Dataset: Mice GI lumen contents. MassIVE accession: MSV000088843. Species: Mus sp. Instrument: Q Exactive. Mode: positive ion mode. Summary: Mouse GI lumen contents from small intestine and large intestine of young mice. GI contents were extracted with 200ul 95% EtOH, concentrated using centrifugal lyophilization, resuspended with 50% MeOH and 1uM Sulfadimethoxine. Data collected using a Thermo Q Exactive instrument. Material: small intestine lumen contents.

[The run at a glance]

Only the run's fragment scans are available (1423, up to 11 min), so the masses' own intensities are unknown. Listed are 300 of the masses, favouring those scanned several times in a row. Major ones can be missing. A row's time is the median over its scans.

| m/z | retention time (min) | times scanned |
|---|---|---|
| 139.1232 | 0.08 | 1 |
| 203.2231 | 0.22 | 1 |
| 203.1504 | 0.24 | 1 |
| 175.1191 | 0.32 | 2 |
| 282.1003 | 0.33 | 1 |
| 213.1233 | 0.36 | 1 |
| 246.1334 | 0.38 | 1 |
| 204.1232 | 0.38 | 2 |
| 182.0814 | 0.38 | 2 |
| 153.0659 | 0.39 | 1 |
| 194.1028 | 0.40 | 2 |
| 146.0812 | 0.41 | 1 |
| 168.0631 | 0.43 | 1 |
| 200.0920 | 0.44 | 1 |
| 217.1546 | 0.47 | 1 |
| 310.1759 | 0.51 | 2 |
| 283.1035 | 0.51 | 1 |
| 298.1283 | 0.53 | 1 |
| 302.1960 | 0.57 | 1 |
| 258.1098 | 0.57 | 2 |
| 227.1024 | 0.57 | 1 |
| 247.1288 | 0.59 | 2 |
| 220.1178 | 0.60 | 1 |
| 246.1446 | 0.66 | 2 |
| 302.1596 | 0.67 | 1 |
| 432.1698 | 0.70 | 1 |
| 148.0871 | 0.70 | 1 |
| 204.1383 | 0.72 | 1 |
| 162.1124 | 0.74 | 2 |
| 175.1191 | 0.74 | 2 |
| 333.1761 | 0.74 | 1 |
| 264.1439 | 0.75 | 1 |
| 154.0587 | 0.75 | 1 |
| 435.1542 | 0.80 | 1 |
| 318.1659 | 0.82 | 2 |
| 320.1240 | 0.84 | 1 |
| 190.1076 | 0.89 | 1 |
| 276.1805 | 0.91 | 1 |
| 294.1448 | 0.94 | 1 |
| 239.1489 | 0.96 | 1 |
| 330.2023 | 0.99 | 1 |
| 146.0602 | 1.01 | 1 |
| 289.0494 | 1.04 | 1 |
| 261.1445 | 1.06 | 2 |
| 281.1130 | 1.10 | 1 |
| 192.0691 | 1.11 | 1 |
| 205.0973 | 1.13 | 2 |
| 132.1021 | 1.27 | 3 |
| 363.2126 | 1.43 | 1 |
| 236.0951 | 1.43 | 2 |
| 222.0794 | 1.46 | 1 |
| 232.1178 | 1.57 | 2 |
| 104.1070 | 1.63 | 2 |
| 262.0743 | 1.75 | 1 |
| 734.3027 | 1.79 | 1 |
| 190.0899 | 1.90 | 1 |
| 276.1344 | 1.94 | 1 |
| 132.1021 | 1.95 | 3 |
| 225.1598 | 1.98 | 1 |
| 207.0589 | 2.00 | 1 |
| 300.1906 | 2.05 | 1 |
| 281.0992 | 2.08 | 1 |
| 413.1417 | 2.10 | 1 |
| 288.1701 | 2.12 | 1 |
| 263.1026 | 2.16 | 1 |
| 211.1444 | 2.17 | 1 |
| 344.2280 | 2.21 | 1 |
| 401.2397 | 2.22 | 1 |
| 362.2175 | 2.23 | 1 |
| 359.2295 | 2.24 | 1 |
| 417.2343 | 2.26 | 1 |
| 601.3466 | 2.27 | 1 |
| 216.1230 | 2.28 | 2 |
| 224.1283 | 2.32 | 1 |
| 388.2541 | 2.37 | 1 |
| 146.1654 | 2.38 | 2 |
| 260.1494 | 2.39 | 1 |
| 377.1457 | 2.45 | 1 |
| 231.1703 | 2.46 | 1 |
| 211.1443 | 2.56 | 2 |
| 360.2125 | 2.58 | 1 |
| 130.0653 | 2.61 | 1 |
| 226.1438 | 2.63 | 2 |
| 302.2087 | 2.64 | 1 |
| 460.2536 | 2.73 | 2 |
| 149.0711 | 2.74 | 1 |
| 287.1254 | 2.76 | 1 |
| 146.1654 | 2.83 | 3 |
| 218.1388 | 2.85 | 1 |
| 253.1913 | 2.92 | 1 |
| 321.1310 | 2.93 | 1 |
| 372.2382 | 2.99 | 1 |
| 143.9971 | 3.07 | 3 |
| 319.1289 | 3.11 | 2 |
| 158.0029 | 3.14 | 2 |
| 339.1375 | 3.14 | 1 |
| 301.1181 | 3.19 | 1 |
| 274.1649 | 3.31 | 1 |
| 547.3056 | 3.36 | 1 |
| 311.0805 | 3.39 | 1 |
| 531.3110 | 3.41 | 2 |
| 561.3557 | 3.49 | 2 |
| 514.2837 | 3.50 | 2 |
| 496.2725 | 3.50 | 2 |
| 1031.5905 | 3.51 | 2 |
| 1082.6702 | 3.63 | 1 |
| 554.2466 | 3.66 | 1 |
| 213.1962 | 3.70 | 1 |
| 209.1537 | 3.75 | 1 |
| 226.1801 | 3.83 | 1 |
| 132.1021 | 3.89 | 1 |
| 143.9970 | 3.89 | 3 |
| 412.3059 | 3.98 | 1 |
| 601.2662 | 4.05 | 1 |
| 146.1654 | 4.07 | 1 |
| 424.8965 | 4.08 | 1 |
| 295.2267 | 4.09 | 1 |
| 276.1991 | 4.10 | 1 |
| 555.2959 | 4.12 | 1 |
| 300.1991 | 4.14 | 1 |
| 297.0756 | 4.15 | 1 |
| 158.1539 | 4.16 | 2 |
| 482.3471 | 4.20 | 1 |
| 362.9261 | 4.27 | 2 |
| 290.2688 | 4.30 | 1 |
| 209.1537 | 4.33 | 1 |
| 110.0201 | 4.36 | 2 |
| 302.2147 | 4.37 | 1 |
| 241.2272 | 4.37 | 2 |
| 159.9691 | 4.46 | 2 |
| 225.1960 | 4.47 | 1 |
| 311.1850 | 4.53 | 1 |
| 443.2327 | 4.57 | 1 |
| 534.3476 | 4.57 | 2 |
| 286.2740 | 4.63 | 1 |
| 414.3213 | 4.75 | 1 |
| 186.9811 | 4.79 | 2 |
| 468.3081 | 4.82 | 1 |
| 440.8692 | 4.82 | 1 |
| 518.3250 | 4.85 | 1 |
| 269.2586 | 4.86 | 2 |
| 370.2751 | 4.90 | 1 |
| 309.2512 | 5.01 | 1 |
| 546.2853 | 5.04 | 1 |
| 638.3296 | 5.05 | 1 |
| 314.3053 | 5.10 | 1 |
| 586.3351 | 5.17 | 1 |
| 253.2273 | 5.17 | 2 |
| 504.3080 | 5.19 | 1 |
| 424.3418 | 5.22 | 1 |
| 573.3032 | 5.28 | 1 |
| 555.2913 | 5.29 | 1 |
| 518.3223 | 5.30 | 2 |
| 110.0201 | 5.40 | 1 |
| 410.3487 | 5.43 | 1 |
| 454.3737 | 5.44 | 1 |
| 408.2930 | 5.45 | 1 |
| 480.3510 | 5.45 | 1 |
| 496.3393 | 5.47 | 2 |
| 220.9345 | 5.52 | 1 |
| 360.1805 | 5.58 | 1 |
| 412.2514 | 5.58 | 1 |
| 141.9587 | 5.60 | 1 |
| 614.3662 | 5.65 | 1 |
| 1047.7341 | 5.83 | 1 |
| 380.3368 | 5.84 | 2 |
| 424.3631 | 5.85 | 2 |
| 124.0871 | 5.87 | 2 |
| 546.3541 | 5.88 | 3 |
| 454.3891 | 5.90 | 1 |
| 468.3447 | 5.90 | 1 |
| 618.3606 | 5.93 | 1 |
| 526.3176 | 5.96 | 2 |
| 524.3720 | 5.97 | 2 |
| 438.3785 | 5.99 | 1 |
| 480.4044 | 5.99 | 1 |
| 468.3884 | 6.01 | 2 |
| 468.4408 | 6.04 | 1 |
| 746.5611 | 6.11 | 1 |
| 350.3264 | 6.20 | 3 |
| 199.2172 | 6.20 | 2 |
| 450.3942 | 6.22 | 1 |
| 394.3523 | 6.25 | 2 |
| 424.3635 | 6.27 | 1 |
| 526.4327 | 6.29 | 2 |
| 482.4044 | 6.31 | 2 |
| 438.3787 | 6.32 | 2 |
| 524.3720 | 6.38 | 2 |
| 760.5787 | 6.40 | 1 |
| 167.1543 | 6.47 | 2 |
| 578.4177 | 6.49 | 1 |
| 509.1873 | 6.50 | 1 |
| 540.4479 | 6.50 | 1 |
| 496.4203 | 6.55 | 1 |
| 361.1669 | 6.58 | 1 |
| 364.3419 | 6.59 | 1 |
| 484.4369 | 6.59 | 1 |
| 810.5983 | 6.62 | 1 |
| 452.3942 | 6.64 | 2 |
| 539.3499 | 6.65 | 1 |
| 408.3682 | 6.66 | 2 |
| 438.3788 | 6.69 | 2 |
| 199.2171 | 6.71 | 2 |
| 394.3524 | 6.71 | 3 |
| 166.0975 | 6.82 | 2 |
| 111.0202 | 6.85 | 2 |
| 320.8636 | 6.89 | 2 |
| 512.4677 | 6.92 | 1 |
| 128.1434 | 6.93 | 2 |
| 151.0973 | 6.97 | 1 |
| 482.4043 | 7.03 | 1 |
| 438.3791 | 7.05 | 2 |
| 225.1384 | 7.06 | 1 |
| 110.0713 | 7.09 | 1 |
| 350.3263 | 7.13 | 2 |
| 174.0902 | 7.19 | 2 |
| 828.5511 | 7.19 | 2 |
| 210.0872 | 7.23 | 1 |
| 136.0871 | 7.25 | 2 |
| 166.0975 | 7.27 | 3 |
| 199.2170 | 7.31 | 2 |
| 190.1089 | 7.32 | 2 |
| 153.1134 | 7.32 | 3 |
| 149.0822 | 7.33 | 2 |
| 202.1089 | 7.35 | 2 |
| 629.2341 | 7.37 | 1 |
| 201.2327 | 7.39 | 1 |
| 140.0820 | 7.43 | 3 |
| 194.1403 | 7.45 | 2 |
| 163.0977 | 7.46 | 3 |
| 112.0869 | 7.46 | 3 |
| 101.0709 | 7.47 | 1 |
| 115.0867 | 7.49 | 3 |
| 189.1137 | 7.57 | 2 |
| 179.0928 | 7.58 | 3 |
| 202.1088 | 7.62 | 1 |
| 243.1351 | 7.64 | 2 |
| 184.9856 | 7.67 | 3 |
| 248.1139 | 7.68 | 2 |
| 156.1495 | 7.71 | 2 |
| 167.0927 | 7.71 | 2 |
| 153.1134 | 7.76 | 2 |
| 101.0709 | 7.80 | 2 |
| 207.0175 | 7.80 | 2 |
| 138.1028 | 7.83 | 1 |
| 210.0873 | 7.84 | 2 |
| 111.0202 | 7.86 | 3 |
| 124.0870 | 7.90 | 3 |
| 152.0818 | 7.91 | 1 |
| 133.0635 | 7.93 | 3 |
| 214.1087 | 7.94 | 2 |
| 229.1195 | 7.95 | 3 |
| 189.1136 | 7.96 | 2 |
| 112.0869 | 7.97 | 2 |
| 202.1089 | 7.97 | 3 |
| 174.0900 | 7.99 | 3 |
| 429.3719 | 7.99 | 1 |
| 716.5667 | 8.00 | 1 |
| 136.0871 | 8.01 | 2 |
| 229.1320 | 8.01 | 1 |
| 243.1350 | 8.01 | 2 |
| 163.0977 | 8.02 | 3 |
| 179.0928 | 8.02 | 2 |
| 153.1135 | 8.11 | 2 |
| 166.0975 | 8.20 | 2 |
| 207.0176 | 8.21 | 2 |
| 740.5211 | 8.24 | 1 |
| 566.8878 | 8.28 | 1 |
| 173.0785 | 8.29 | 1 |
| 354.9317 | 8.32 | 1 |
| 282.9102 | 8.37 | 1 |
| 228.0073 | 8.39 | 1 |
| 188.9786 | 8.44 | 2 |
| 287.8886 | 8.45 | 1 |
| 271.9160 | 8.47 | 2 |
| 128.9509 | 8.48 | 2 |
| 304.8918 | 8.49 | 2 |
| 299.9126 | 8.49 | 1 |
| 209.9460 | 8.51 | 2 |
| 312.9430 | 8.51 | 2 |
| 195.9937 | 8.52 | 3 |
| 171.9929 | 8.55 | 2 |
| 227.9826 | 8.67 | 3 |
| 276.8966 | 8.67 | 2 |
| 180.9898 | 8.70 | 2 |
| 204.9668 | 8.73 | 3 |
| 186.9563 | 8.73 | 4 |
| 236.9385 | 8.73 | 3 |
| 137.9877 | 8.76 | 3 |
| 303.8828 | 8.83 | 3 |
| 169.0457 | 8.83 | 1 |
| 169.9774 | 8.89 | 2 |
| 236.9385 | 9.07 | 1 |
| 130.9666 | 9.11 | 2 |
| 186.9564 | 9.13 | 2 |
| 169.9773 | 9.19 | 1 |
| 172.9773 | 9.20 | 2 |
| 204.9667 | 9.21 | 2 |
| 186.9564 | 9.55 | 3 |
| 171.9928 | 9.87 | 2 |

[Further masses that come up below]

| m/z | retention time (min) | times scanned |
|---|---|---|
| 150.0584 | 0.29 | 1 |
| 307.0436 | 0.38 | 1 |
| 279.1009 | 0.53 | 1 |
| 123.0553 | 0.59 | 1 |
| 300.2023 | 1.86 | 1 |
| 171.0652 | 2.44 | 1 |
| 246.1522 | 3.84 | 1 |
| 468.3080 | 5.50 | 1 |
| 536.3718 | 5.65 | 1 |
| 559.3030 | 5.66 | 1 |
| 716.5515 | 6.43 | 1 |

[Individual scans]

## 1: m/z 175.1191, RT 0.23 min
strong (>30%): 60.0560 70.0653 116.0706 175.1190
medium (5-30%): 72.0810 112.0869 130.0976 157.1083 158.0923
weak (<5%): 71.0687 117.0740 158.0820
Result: Neutral formula C6H14N4O2 ([M+H]+); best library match Arginine, SMILES N=C(N)NCCCC(N)C(=O)O. (Organic acids and derivatives / Carboxylic acids and derivatives).
Peak formulas, by exact mass:
- 70.0653 C4H8N+
- 72.0810 C4H10N+
- 112.0869 C5H10N3+
- 116.0706 C5H10NO2+
- 130.0976 C5H12N3O+
- 157.1083 C6H13N4O+
- 158.0923 C6H12N3O2+
- 175.1190 C6H15N4O2+ (precursor)

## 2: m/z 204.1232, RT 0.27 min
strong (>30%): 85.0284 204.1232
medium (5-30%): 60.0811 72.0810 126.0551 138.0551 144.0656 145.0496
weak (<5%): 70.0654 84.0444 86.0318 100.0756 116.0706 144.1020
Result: C9H18NO4, [M]+: Acetylcarnitine or an isomer (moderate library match). CC(=O)OC(CC(=O)O)C[N+](C)(C)C. (Lipids and lipid-like molecules > Fatty Acyls).
Peak formulas, by exact mass:
- 60.0811 C3H10N+
- 85.0284 C4H5O2+
- 144.1020 C7H14NO2+
- 145.0496 C6H9O4+
- 204.1232 C9H18NO4+ (precursor)

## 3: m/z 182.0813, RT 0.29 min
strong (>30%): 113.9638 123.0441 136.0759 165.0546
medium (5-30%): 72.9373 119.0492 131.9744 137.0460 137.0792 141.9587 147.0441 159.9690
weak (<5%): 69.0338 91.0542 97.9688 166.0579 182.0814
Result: [M+H]+ of C9H11NO3: Tyrosine, NC(Cc1ccc(O)cc1)C(=O)O.
Peak formulas, by exact mass:
- 91.0542 C7H7+ benzyl/tropylium
- 119.0492 C8H7O+
- 123.0441 C7H7O2+
- 136.0759 C8H10NO+ tyrosine immonium
- 147.0441 C9H7O2+
- 165.0546 C9H9O3+
- 182.0814 C9H12NO3+ (precursor)
Possible structures for C9H11NO3 [M+H]+ (probability):
- Tyrosine, NC(Cc1ccc(O)cc1)C(=O)O (0.94)
- other (0.06)

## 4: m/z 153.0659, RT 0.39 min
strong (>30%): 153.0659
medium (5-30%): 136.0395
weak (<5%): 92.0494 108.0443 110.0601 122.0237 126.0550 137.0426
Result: [M+H]+ of C7H8N2O2: N1-Methyl-2-pyridone-5-carboxamide, Cn1cc(C(N)=O)ccc1=O. Likely class: Pyridines and derivatives.
Peak formulas, by exact mass:
- 92.0494 C6H6N+
- 108.0443 C6H6NO+
- 110.0601 C6H8NO+
- 122.0237 C6H4NO2+
- 126.0550 C6H8NO2+
- 136.0395 C7H6NO2+
- 153.0659 C7H9N2O2+ (precursor)
Possible structures for C7H8N2O2 [M+H]+ (probability):
- N1-Methyl-2-pyridone-5-carboxamide, Cn1cc(C(N)=O)ccc1=O (0.95)
- other (0.05)

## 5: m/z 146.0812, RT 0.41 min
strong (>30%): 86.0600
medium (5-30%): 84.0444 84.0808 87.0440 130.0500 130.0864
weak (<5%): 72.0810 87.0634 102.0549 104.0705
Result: Formula C6H11NO3, ion [M+H]+. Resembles 4-acetamidobutanoate (C(CCNC(C)=O)C(=O)O) but not peak for peak; possibly an isomer. Belongs to Carboxylic acids and derivatives.
Peak formulas, by exact mass:
- 84.0808 C5H10N+
- 86.0600 C4H8NO+
- 87.0440 C4H7O2+
- 104.0705 C4H10NO2+

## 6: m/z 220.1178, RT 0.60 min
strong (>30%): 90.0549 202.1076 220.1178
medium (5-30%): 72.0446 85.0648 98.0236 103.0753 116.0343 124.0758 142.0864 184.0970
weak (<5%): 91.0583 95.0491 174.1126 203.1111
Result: C9H17NO5, seen as [M+H]+. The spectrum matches pantothenic acid, CC(C)(CO)C(O)C(=O)NCCC(=O)O (MSI level 2).
Peak formulas, by exact mass:
- 72.0446 C3H6NO+
- 85.0648 C5H9O+
- 90.0549 C3H8NO2+
- 95.0491 C6H7O+
- 98.0236 C4H4NO2+
- 103.0753 C5H11O2+
- 116.0343 C4H6NO3+
- 124.0758 C7H10NO+
- 142.0864 C7H12NO2+
- 174.1126 C8H16NO3+
- 184.0970 C9H14NO3+
- 202.1076 C9H16NO4+
- 220.1178 C9H18NO5+ (precursor)

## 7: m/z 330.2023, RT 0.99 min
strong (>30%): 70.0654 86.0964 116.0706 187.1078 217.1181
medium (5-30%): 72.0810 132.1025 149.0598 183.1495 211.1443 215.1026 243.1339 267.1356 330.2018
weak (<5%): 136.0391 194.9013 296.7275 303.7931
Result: Tentatively Ile-Pro-Thr, CCC(C)C(N)C(=O)N1CCCC1C(=O)NC(C(=O)O)C(C)O or a related isomer (C15H27N3O5, [M+H]+). Likely class: Carboxylic acids and derivatives.
Peak formulas, by exact mass:
- 70.0654 C4H8N+
- 72.0810 C4H10N+
- 86.0964 C5H12N+
- 116.0706 C5H10NO2+
- 132.1025 C6H14NO2+
- 136.0391 C7H6NO2+
- 149.0598 C9H9O2+
- 183.1495 C10H19N2O+
- 187.1078 C8H15N2O3+
- 211.1443 C11H19N2O2+
- 215.1026 C9H15N2O4+
- 217.1181 C9H17N2O4+
- 243.1339 C11H19N2O4+
- 330.2018 C15H28N3O5+ (precursor)

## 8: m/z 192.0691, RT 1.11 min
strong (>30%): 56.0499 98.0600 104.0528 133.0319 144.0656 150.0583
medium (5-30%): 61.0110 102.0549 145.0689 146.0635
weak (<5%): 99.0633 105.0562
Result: N-acetyl-dl-methionine, C7H13NO3S, [M+H]+, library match (level 2). SMILES O=C(O)C(CCSC)NC(C)=O The spectrum does not separate it from CCCC(=O)NC(CS)C(=O)O.
Peak formulas, by exact mass:
- 56.0499 C3H6N+
- 61.0110 C2H5S+
- 98.0600 C5H8NO+
- 102.0549 C4H8NO2+
- 104.0528 C4H10NS+
- 133.0319 C5H9O2S+
- 144.0656 C6H10NO3+
- 146.0635 C6H12NOS+
- 150.0583 C5H12NO2S+

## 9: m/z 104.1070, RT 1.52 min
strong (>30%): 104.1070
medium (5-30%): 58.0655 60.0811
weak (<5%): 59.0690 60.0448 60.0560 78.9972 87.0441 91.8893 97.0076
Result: [M]+ of C5H14NO: Choline, C[N+](C)(C)CCO. Likely class: Organonitrogen compounds.
Peak formulas, by exact mass:
- 58.0655 C3H8N+ dimethyliminium
- 60.0448 C2H6NO+
- 60.0811 C3H10N+ protonated trimethylamine
- 104.1070 C5H14NO+ (precursor)
Possible structures for C5H14NO [M]+ (probability):
- Choline, C[N+](C)(C)CCO (0.97)
- other (0.03)

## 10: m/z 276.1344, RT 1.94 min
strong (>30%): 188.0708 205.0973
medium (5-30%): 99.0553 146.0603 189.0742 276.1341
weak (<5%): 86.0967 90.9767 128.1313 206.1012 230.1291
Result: Likely Alanyl-tryptophan, CC(N)C(=O)NC(Cc1c[nH]c2ccccc12)C(=O)O or a close isomer (C14H17N3O3, [M+H]+). Likely class: Carboxylic acids and derivatives.
Peak formulas, by exact mass:
- 99.0553 C4H7N2O+
- 146.0603 C9H8NO+
- 188.0708 C11H10NO2+
- 205.0973 C11H13N2O2+
- 230.1291 C13H16N3O+
- 276.1341 C14H18N3O3+ (precursor)

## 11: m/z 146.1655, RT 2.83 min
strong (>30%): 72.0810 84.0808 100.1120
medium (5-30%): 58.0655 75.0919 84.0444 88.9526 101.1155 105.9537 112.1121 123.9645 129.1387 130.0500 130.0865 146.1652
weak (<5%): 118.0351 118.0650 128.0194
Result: [M+H]+ of C7H19N3: spermidine, NCCCCNCCCN. Likely class: Organonitrogen compounds.
Peak formulas, by exact mass:
- 58.0655 C3H8N+
- 72.0810 C4H10N+
- 75.0919 C3H11N2+
- 100.1120 C6H14N+
- 129.1387 C7H17N2+
- 146.1652 C7H20N3+ (precursor)
Possible structures for C7H19N3 [M+H]+ (probability):
- spermidine, NCCCCNCCCN (0.95)
- other (0.05)

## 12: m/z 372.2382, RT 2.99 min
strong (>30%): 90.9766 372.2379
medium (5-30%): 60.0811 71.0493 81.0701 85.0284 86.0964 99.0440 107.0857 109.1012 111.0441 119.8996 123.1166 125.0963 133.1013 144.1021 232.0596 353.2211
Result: acylcarnitine; CAR 12:2;O2; C19H33NO6; [M+H]+. Only the carbons, unsaturation and extra oxygens of the chain are known.
Peak formulas, by exact mass:
- 60.0811 C3H10N+
- 71.0493 C4H7O+
- 81.0701 C6H9+
- 85.0284 C4H5O2+
- 86.0964 C5H12N+
- 99.0440 C5H7O2+
- 107.0857 C8H11+
- 109.1012 C8H13+
- 111.0441 C6H7O2+
- 123.1166 C9H15+
- 125.0963 C8H13O+
- 133.1013 C10H13+
- 144.1021 C7H14NO2+
- 372.2379 C19H34NO6+ (precursor)

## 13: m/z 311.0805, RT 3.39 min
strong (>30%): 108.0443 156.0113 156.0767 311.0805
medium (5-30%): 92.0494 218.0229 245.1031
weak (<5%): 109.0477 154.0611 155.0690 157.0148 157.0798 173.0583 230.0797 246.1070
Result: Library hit: Sulfadimethoxine; C12H14N4O4S; [M+H]+; COc1cc(NS(=O)(=O)c2ccc(N)cc2)nc(OC)n1. Alternative with the same formula: Sulfadoxine (COc1ncnc(NS(=O)(=O)c2ccc(N)cc2)c1OC).
Peak formulas, by exact mass:
- 92.0494 C6H6N+
- 108.0443 C6H6NO+
- 154.0611 C6H8N3O2+
- 156.0113 C6H6NO2S+
- 156.0767 C6H10N3O2+
- 218.0229 C6H8N3O4S+
- 245.1031 C12H13N4O2+
- 311.0805 C12H15N4O4S+ (precursor)

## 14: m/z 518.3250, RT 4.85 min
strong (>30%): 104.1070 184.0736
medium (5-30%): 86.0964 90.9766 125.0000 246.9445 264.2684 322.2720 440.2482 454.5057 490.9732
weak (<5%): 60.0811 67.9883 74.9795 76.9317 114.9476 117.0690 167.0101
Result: LPC 18:3, C26H48NO7P, [M+H]+; lysophosphatidylcholine by its class-specific fragments. Double-bond position and branching are not determined.
Peak formulas, by exact mass:
- 60.0811 C3H10N+
- 86.0964 C5H12N+
- 104.1070 C5H14NO+
- 117.0690 C9H9+
- 125.0000 C2H6O4P+
- 167.0101 C4H8O5P+
- 184.0736 C5H15NO4P+
- 264.2684 C18H34N+

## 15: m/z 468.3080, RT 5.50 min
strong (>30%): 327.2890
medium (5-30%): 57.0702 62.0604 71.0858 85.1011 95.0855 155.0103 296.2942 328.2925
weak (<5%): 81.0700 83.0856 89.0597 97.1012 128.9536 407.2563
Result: Fragments are those of a lysophosphatidylethanolamine. Mass fits LPE 17:0, C22H46NO7P, as [M+H]+.
Peak formulas, by exact mass:
- 57.0702 C4H9+
- 62.0604 C2H8NO+
- 71.0858 C5H11+
- 85.1011 C6H13+
- 95.0855 C7H11+
- 155.0103 C3H8O5P+
- 296.2942 C19H38NO+
- 327.2890 C20H39O3+
- 407.2563 C20H40O6P+

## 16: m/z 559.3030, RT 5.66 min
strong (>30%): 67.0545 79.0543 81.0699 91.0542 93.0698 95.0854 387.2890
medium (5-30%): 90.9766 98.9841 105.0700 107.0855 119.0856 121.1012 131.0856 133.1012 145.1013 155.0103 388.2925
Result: Tentatively the lipid LPG 22:5 (C28H47O9P, [M+H]+).
Peak formulas, by exact mass:
- 67.0545 C5H7+
- 79.0543 C6H7+
- 81.0699 C6H9+
- 91.0542 C7H7+
- 93.0698 C7H9+
- 95.0854 C7H11+
- 98.9841 H4O4P+
- 105.0700 C8H9+
- 107.0855 C8H11+
- 119.0856 C9H11+
- 121.1012 C9H13+
- 131.0856 C10H11+
- 133.1012 C10H13+
- 145.1013 C11H13+
- 155.0103 C3H8O5P+
- 387.2890 C25H39O3+

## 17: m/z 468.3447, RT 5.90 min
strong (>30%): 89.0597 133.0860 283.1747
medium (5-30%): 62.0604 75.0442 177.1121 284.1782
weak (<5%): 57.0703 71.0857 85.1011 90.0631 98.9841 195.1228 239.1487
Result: Tentatively the lipid LPE O-18:0 (C23H50NO6P, [M+H]+).
Peak formulas, by exact mass:
- 57.0703 C4H9+
- 62.0604 C2H8NO+
- 75.0442 C3H7O2+
- 98.9841 H4O4P+

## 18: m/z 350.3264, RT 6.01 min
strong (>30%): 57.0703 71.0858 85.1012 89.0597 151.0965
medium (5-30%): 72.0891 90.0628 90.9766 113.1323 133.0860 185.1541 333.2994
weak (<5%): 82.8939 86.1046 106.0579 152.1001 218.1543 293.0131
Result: Tentatively 2-[2-(2-tridecoxyethoxy)ethoxy]ethanol, CCCCCCCCCCCCCOCCOCCOCCO or a related isomer (C19H40O4, [M+NH4]+). Likely class: Organooxygen compounds.
Peak formulas, by exact mass:
- 57.0703 C4H9+
- 71.0858 C5H11+
- 85.1012 C6H13+
- 113.1323 C8H17+
- 151.0965 C6H15O4+
- 185.1541 C11H21O2+
- 333.2994 C19H41O4+

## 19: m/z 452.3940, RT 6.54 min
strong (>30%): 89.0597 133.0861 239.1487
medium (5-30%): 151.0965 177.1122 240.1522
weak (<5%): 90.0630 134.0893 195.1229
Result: Likely CCCCCCCCCCCCCCOCCOCCOCCOCCOCCO or a close isomer (C24H50O6, [M+NH4]+). Likely class: Organooxygen compounds.
Peak formulas, by exact mass:
- 151.0965 C6H15O4+
- 195.1229 C8H19O5+
- 239.1487 C10H23O6+

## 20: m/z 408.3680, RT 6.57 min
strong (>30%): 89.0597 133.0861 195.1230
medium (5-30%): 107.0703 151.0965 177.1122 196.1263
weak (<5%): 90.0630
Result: Tentatively 2-[2-[2-(2-tetradecoxyethoxy)ethoxy]ethoxy]ethanol, CCCCCCCCCCCCCCOCCOCCOCCOCCO or a related isomer (C22H46O5, [M+NH4]+). Likely class: Organooxygen compounds.
Peak formulas, by exact mass:
- 107.0703 C4H11O3+
- 151.0965 C6H15O4+
- 195.1230 C8H19O5+

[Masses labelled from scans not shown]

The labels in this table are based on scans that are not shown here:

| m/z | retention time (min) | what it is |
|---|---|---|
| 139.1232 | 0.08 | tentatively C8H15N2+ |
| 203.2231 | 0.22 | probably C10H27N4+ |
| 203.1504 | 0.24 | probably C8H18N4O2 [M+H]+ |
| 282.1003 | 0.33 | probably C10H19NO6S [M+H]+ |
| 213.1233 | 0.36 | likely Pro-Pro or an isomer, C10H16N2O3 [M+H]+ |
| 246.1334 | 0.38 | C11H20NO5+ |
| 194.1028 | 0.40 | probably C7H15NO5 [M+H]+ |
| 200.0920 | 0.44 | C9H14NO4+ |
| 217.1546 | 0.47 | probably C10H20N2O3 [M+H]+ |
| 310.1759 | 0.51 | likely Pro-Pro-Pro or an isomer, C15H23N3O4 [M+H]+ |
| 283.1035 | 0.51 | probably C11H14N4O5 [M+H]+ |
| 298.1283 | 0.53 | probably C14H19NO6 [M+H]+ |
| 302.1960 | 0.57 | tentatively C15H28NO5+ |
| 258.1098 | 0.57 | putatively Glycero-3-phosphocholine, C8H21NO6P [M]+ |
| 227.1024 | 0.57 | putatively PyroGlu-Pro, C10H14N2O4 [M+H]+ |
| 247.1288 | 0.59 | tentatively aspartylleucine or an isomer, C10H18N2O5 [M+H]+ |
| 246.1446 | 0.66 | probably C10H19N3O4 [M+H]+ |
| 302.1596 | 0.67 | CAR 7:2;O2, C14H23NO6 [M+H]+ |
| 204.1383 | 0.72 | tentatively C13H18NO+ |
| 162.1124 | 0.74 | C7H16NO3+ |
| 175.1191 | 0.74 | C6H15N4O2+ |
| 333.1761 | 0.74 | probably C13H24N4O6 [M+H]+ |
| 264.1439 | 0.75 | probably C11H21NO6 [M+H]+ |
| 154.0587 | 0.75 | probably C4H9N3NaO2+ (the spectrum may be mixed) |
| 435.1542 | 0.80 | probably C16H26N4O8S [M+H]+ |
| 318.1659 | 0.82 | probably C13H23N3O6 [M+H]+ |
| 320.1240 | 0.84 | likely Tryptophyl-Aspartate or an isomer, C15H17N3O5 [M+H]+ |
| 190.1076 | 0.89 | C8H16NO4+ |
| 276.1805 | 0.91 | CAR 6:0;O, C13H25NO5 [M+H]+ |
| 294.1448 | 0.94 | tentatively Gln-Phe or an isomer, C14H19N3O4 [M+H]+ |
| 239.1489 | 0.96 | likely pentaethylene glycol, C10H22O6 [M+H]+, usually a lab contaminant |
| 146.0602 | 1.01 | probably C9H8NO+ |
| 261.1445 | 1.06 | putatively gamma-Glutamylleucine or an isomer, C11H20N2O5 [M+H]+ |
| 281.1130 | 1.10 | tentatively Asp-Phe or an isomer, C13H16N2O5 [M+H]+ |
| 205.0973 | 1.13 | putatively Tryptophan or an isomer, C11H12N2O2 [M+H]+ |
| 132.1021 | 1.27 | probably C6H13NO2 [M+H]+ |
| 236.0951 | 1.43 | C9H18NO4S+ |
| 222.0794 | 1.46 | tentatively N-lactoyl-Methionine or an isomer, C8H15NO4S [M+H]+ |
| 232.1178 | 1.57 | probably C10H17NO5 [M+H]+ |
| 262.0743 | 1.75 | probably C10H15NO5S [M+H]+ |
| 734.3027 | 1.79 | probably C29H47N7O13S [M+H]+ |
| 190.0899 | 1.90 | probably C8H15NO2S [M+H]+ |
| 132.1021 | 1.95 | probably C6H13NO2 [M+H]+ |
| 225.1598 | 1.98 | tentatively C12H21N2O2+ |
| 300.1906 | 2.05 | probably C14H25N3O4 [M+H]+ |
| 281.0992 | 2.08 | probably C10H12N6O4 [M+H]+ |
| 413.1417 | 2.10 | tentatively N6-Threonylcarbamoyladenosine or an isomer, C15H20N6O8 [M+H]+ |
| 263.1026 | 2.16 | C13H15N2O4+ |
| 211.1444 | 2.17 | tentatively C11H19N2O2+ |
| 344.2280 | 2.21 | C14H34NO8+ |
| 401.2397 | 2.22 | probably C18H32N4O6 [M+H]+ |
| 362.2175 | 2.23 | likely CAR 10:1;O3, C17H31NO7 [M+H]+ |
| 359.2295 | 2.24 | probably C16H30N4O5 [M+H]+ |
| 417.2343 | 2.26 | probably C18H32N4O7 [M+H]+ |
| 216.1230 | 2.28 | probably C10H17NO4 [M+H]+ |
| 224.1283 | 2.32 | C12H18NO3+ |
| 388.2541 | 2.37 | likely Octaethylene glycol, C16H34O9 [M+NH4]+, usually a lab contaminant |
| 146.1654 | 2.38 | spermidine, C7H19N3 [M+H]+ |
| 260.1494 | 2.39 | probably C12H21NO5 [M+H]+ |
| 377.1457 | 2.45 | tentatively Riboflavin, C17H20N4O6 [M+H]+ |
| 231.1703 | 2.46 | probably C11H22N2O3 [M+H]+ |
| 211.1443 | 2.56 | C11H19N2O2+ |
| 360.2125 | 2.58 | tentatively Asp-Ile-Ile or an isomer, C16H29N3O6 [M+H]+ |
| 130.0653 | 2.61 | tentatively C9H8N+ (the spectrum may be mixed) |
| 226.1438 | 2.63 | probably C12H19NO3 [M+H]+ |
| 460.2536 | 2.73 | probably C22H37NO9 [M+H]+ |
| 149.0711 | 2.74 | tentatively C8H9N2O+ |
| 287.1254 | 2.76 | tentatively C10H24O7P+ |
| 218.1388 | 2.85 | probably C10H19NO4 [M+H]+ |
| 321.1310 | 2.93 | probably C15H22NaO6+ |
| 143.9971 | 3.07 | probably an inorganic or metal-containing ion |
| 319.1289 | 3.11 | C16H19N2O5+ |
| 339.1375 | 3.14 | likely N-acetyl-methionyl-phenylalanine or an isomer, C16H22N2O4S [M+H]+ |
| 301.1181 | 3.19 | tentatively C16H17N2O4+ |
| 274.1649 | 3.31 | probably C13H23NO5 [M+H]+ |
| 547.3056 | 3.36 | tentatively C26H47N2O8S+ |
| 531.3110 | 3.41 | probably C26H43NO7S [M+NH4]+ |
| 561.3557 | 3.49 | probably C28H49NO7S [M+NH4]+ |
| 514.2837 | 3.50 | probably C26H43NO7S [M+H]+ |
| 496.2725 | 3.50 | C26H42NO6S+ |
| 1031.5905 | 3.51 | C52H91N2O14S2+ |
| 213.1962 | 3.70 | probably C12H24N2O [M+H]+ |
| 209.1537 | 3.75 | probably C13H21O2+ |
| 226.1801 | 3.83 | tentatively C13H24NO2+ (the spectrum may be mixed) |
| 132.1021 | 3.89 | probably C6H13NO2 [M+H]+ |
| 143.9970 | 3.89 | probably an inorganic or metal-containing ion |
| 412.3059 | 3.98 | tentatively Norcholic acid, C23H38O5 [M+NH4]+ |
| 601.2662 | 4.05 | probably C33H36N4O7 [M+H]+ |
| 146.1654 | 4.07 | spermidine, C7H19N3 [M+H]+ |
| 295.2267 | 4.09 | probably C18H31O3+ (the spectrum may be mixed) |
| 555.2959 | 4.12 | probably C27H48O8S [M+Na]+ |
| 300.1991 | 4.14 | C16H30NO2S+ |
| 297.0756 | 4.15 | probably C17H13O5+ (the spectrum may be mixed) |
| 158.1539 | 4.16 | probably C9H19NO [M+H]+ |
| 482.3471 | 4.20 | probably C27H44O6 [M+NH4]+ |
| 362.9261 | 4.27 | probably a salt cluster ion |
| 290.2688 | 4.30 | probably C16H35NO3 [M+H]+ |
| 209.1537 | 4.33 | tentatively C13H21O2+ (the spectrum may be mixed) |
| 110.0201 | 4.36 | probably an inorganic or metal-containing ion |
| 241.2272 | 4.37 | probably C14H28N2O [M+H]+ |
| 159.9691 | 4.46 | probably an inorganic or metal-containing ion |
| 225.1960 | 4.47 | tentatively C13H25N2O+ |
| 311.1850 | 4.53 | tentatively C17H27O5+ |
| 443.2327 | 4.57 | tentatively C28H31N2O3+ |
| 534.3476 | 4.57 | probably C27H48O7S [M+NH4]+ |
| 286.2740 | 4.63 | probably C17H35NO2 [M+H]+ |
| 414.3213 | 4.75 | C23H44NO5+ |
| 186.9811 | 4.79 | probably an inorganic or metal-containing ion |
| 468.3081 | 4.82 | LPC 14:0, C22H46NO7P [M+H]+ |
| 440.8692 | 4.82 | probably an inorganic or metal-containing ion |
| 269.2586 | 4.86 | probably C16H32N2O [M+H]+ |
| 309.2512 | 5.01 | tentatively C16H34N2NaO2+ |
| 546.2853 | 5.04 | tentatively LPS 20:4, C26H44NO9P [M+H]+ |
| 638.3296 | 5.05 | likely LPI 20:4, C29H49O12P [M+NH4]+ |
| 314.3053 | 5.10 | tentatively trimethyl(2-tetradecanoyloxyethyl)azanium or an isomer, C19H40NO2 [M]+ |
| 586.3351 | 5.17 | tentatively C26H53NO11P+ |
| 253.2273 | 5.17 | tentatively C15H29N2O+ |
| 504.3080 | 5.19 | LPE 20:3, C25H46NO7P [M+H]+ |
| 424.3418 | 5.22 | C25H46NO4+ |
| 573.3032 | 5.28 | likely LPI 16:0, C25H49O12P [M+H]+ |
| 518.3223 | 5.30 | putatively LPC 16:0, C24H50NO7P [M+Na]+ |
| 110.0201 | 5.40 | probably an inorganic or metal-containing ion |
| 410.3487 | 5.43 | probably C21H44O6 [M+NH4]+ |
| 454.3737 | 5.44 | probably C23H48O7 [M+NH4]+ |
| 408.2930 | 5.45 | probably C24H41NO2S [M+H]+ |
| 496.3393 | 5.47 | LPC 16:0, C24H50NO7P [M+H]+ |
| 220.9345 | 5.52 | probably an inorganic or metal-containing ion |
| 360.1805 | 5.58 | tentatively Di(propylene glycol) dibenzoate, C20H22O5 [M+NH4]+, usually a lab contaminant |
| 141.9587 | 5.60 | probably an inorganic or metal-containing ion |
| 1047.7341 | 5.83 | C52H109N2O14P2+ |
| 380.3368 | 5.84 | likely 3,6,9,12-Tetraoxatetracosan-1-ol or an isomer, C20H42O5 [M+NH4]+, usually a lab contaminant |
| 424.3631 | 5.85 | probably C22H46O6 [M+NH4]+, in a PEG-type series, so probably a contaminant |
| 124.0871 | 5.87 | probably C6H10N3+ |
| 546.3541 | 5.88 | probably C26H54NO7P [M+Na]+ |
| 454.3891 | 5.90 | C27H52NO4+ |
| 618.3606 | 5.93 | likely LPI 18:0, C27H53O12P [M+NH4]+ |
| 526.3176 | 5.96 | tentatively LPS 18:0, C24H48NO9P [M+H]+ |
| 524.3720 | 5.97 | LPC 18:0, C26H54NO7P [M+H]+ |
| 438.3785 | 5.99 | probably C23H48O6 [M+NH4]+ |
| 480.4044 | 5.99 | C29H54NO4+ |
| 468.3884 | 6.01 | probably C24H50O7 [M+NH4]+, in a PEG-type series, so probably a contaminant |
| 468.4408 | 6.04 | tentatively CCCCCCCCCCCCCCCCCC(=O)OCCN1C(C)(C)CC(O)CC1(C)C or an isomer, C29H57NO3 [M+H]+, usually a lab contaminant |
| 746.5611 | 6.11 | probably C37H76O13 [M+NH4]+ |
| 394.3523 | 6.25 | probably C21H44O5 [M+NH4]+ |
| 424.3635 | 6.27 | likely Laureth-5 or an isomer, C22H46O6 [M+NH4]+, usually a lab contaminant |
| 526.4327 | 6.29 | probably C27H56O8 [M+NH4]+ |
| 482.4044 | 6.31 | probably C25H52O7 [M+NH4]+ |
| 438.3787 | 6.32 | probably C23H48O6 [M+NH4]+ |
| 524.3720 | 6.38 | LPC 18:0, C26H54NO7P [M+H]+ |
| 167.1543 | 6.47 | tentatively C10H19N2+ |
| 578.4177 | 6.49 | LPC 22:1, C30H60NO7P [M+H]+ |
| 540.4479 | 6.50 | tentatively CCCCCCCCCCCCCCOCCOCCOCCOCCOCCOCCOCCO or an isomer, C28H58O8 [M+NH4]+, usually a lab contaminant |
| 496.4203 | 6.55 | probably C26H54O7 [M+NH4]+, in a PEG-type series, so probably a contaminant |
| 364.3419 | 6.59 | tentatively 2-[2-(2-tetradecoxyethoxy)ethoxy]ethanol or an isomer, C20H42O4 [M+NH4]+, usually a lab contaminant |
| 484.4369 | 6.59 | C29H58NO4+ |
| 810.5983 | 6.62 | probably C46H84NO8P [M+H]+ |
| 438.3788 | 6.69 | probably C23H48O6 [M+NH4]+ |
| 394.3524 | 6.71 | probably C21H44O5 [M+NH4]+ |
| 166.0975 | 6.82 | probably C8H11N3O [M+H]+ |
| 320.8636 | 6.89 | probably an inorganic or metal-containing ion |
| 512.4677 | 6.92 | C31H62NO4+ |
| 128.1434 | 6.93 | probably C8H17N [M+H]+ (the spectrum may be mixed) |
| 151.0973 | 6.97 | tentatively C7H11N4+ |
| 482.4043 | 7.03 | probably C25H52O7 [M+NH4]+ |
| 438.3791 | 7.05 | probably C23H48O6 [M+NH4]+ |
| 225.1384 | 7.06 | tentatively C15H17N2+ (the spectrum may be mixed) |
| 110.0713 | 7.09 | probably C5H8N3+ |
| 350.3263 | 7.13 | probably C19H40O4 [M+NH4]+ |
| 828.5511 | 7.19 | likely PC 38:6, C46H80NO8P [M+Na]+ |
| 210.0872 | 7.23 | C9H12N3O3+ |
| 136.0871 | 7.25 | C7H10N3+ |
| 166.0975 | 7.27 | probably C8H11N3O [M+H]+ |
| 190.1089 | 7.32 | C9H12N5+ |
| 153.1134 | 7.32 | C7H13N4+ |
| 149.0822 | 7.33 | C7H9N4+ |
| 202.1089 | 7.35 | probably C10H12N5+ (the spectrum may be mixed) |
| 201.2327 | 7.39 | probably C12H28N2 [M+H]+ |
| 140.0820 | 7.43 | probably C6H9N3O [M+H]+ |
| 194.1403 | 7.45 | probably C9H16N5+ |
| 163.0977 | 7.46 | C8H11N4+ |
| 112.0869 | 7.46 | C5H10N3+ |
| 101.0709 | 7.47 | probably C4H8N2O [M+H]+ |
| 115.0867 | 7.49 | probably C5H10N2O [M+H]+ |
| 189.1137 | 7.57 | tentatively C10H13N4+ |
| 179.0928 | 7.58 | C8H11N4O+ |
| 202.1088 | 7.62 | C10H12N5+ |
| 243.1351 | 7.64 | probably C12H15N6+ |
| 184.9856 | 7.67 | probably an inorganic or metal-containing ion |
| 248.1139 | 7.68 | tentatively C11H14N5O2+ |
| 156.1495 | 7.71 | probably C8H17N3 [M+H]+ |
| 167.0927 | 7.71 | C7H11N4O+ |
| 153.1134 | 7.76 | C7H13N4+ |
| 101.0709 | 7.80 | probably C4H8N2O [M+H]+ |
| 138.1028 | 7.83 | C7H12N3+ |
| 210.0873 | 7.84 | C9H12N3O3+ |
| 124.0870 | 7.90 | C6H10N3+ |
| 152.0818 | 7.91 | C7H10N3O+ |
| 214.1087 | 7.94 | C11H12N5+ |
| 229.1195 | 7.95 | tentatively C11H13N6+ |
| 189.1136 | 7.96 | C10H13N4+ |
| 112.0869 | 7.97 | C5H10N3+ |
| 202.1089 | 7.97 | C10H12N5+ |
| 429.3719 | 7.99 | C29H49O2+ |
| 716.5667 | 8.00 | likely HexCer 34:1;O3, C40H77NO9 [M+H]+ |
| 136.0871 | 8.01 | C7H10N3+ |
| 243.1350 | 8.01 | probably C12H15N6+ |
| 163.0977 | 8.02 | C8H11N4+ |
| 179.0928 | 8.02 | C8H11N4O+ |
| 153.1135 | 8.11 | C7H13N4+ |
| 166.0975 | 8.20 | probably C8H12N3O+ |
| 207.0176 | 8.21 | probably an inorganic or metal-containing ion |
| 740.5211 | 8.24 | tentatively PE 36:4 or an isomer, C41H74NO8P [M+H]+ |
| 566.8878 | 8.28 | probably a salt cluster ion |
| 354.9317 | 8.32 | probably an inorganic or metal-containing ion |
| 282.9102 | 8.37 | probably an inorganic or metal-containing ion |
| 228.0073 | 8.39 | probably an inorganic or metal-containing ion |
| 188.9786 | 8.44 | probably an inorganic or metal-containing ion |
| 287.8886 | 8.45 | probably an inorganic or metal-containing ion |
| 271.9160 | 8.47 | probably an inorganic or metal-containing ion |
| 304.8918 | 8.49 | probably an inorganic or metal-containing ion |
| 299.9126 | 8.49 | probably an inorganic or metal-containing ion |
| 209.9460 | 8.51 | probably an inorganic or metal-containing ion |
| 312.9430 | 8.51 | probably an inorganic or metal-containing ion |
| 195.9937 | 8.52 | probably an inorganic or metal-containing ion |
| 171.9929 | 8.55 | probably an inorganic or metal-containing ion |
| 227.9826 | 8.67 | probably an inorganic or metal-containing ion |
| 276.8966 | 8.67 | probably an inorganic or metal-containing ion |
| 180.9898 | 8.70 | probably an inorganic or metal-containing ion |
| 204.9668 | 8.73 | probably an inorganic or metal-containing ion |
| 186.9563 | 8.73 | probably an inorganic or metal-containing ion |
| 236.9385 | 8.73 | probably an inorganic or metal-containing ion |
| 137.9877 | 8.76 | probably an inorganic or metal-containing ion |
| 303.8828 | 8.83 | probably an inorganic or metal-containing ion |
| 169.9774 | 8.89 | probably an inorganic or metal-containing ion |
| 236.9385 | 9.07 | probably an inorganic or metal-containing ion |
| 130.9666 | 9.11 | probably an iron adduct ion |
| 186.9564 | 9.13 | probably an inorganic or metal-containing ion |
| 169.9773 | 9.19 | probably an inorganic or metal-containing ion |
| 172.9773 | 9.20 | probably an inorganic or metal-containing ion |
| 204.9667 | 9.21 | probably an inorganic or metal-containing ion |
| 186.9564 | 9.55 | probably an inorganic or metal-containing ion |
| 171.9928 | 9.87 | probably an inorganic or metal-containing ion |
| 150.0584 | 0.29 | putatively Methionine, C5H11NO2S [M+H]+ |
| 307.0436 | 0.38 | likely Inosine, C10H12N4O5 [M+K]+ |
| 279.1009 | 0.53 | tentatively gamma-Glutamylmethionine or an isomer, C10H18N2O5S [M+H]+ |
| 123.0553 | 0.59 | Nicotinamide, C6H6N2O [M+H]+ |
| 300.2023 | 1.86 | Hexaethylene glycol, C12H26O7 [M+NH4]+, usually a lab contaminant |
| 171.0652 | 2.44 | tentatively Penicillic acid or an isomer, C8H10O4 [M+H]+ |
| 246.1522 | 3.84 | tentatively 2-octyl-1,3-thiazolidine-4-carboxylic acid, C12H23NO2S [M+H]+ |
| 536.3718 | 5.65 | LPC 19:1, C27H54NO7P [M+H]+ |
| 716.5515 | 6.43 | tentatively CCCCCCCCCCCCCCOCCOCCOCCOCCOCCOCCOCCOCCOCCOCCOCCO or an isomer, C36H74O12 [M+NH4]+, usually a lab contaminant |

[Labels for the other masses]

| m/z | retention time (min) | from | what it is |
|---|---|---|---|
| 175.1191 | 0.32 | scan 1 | putatively Arginine, C6H14N4O2 [M+H]+ |
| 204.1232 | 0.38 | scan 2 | tentatively Acetylcarnitine or an isomer, C9H18NO4 [M]+ |
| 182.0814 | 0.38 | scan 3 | Tyrosine, C9H11NO3 [M+H]+ |
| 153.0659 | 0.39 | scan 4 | N1-Methyl-2-pyridone-5-carboxamide, C7H8N2O2 [M+H]+ |
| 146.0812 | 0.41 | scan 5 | tentatively 4-acetamidobutanoate or an isomer, C6H11NO3 [M+H]+ |
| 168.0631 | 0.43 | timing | probably [M+Na]+ of the molecule that gives 146.0812 (tentatively 4-acetamidobutanoate or an isomer) |
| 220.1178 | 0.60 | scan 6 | putatively pantothenic acid, C9H17NO5 [M+H]+ |
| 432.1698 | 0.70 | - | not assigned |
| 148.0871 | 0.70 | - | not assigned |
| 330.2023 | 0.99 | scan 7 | tentatively Ile-Pro-Thr or an isomer, C15H27N3O5 [M+H]+ |
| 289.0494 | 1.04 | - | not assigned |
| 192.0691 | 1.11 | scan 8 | putatively N-acetyl-dl-methionine or an isomer, C7H13NO3S [M+H]+ |
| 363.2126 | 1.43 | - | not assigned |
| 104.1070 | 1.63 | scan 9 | Choline, C5H14NO [M]+ |
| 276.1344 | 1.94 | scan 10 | likely Alanyl-tryptophan or an isomer, C14H17N3O3 [M+H]+ |
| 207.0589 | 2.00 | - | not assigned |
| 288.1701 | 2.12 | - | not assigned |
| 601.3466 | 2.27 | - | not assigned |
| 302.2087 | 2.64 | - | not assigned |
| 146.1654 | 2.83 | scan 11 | spermidine, C7H19N3 [M+H]+ |
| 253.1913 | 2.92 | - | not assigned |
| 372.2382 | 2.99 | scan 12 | CAR 12:2;O2, C19H33NO6 [M+H]+ |
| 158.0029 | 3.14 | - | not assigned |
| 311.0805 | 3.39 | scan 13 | putatively Sulfadimethoxine or an isomer, C12H14N4O4S [M+H]+, often an added standard |
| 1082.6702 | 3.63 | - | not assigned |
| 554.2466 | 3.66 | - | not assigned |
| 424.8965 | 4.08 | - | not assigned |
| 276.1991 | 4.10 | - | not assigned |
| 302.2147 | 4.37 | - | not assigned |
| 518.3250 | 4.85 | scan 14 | LPC 18:3, C26H48NO7P [M+H]+ |
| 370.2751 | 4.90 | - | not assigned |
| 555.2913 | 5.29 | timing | probably [M+H-H2O]+ of the molecule that gives 573.3032 (likely LPI 16:0) |
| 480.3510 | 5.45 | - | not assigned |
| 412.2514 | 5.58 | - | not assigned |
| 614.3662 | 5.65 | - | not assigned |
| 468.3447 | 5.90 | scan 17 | tentatively LPE O-18:0, C23H50NO6P [M+H]+ |
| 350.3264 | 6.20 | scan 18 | tentatively 2-[2-(2-tridecoxyethoxy)ethoxy]ethanol or an isomer, C19H40O4 [M+NH4]+, usually a lab contaminant |
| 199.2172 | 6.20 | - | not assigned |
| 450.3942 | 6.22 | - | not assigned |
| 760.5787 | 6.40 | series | probably a PEG-type polymer or detergent, one of a series with steps of C2H4O |
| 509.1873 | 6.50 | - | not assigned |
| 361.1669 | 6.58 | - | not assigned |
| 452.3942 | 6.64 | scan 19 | likely CCCCCCCCCCCCCCOCCOCCOCCOCCOCCO or an isomer, C24H50O6 [M+NH4]+, usually a lab contaminant |
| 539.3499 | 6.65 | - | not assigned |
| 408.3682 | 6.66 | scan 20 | tentatively 2-[2-[2-(2-tetradecoxyethoxy)ethoxy]ethoxy]ethanol or an isomer, C22H46O5 [M+NH4]+, usually a lab contaminant |
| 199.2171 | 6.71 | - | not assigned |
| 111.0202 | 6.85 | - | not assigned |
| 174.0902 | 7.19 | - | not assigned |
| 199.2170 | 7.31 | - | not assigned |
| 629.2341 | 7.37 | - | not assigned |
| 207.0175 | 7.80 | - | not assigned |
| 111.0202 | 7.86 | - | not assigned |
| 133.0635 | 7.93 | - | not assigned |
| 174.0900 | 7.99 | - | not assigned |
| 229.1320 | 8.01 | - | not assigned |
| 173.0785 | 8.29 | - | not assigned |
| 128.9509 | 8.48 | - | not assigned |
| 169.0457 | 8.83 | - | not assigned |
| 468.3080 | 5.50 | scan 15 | LPE 17:0, C22H46NO7P [M+H]+ |
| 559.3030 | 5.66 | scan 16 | tentatively LPG 22:5, C28H47O9P [M+H]+ |

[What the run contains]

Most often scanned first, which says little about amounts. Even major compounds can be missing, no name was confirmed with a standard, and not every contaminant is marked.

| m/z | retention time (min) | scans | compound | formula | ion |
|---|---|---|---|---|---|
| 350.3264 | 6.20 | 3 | tentatively 2-[2-(2-tridecoxyethoxy)ethoxy]ethanol or an isomer, usually a lab contaminant | C19H40O4 | [M+NH4]+ |
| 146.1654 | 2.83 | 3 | spermidine | C7H19N3 | [M+H]+ |
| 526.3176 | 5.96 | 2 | tentatively LPS 18:0 | C24H48NO9P | [M+H]+ |
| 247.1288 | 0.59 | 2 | tentatively aspartylleucine or an isomer | C10H18N2O5 | [M+H]+ |
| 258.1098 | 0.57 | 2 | putatively Glycero-3-phosphocholine | C8H21NO6P | [M]+ |
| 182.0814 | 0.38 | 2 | Tyrosine | C9H11NO3 | [M+H]+ |
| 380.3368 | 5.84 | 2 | likely 3,6,9,12-Tetraoxatetracosan-1-ol or an isomer, usually a lab contaminant | C20H42O5 | [M+NH4]+ |
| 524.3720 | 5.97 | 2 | LPC 18:0 | C26H54NO7P | [M+H]+ |
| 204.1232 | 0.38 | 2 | tentatively Acetylcarnitine or an isomer | C9H18NO4 | [M]+ |
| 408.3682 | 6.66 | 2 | tentatively 2-[2-[2-(2-tetradecoxyethoxy)ethoxy]ethoxy]ethanol or an isomer, usually a lab contaminant | C22H46O5 | [M+NH4]+ |
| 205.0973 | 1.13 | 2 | putatively Tryptophan or an isomer | C11H12N2O2 | [M+H]+ |
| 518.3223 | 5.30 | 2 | putatively LPC 16:0 | C24H50NO7P | [M+Na]+ |
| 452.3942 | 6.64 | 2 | likely CCCCCCCCCCCCCCOCCOCCOCCOCCOCCO or an isomer, usually a lab contaminant | C24H50O6 | [M+NH4]+ |
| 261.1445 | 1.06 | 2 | putatively gamma-Glutamylleucine or an isomer | C11H20N2O5 | [M+H]+ |
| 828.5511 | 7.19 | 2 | likely PC 38:6 | C46H80NO8P | [M+Na]+ |
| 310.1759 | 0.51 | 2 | likely Pro-Pro-Pro or an isomer | C15H23N3O4 | [M+H]+ |
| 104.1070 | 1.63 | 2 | Choline | C5H14NO | [M]+ |
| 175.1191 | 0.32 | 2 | putatively Arginine | C6H14N4O2 | [M+H]+ |
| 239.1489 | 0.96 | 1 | likely pentaethylene glycol, usually a lab contaminant | C10H22O6 | [M+H]+ |
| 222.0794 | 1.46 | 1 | tentatively N-lactoyl-Methionine or an isomer | C8H15NO4S | [M+H]+ |
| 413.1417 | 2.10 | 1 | tentatively N6-Threonylcarbamoyladenosine or an isomer | C15H20N6O8 | [M+H]+ |
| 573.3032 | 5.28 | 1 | likely LPI 16:0 | C25H49O12P | [M+H]+ |
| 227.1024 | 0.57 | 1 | putatively PyroGlu-Pro | C10H14N2O4 | [M+H]+ |
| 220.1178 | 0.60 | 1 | putatively pantothenic acid | C9H17NO5 | [M+H]+ |
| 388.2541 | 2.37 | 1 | likely Octaethylene glycol, usually a lab contaminant | C16H34O9 | [M+NH4]+ |
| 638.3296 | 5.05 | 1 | likely LPI 20:4 | C29H49O12P | [M+NH4]+ |
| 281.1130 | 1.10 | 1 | tentatively Asp-Phe or an isomer | C13H16N2O5 | [M+H]+ |
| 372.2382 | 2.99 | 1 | CAR 12:2;O2 | C19H33NO6 | [M+H]+ |
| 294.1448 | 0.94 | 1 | tentatively Gln-Phe or an isomer | C14H19N3O4 | [M+H]+ |
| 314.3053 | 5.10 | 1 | tentatively trimethyl(2-tetradecanoyloxyethyl)azanium or an isomer | C19H40NO2 | [M]+ |
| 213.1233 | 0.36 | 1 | likely Pro-Pro or an isomer | C10H16N2O3 | [M+H]+ |
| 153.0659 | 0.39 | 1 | N1-Methyl-2-pyridone-5-carboxamide | C7H8N2O2 | [M+H]+ |
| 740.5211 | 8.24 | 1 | tentatively PE 36:4 or an isomer | C41H74NO8P | [M+H]+ |
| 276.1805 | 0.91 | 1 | CAR 6:0;O | C13H25NO5 | [M+H]+ |
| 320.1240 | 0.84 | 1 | likely Tryptophyl-Aspartate or an isomer | C15H17N3O5 | [M+H]+ |
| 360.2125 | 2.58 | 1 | tentatively Asp-Ile-Ile or an isomer | C16H29N3O6 | [M+H]+ |
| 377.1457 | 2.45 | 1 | tentatively Riboflavin | C17H20N4O6 | [M+H]+ |
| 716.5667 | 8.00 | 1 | likely HexCer 34:1;O3 | C40H77NO9 | [M+H]+ |
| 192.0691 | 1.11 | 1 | putatively N-acetyl-dl-methionine or an isomer | C7H13NO3S | [M+H]+ |
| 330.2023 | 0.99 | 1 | tentatively Ile-Pro-Thr or an isomer | C15H27N3O5 | [M+H]+ |
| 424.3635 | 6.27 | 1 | likely Laureth-5 or an isomer, usually a lab contaminant | C22H46O6 | [M+NH4]+ |
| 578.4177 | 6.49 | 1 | LPC 22:1 | C30H60NO7P | [M+H]+ |
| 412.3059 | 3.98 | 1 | tentatively Norcholic acid | C23H38O5 | [M+NH4]+ |
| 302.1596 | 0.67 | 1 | CAR 7:2;O2 | C14H23NO6 | [M+H]+ |
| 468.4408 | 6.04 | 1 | tentatively CCCCCCCCCCCCCCCCCC(=O)OCCN1C(C)(C)CC(O)CC1(C)C or an isomer, usually a lab contaminant | C29H57NO3 | [M+H]+ |
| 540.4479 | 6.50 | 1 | tentatively CCCCCCCCCCCCCCOCCOCCOCCOCCOCCOCCOCCO or an isomer, usually a lab contaminant | C28H58O8 | [M+NH4]+ |
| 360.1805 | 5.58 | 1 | tentatively Di(propylene glycol) dibenzoate, usually a lab contaminant | C20H22O5 | [M+NH4]+ |
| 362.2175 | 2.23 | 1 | likely CAR 10:1;O3 | C17H31NO7 | [M+H]+ |
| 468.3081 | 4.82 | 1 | LPC 14:0 | C22H46NO7P | [M+H]+ |
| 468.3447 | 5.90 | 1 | tentatively LPE O-18:0 | C23H50NO6P | [M+H]+ |
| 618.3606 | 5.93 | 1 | likely LPI 18:0 | C27H53O12P | [M+NH4]+ |
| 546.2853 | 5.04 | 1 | tentatively LPS 20:4 | C26H44NO9P | [M+H]+ |
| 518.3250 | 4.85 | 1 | LPC 18:3 | C26H48NO7P | [M+H]+ |
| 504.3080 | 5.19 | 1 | LPE 20:3 | C25H46NO7P | [M+H]+ |
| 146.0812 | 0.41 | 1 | tentatively 4-acetamidobutanoate or an isomer | C6H11NO3 | [M+H]+ |
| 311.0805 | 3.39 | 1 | putatively Sulfadimethoxine or an isomer, often an added standard | C12H14N4O4S | [M+H]+ |
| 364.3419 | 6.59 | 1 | tentatively 2-[2-(2-tetradecoxyethoxy)ethoxy]ethanol or an isomer, usually a lab contaminant | C20H42O4 | [M+NH4]+ |
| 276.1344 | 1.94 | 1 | likely Alanyl-tryptophan or an isomer | C14H17N3O3 | [M+H]+ |
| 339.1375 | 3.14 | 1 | likely N-acetyl-methionyl-phenylalanine or an isomer | C16H22N2O4S | [M+H]+ |
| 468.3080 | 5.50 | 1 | LPE 17:0 | C22H46NO7P | [M+H]+ |
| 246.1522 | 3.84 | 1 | tentatively 2-octyl-1,3-thiazolidine-4-carboxylic acid | C12H23NO2S | [M+H]+ |
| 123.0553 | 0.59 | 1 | Nicotinamide | C6H6N2O | [M+H]+ |
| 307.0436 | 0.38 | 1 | likely Inosine | C10H12N4O5 | [M+K]+ |
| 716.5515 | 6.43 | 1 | tentatively CCCCCCCCCCCCCCOCCOCCOCCOCCOCCOCCOCCOCCOCCOCCOCCO or an isomer, usually a lab contaminant | C36H74O12 | [M+NH4]+ |
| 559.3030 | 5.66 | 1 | tentatively LPG 22:5 | C28H47O9P | [M+H]+ |
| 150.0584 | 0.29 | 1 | putatively Methionine | C5H11NO2S | [M+H]+ |
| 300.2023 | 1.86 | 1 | Hexaethylene glycol, usually a lab contaminant | C12H26O7 | [M+NH4]+ |
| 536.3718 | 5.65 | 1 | LPC 19:1 | C27H54NO7P | [M+H]+ |
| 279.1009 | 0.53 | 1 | tentatively gamma-Glutamylmethionine or an isomer | C10H18N2O5S | [M+H]+ |
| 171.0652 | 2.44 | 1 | tentatively Penicillic acid or an isomer | C8H10O4 | [M+H]+ |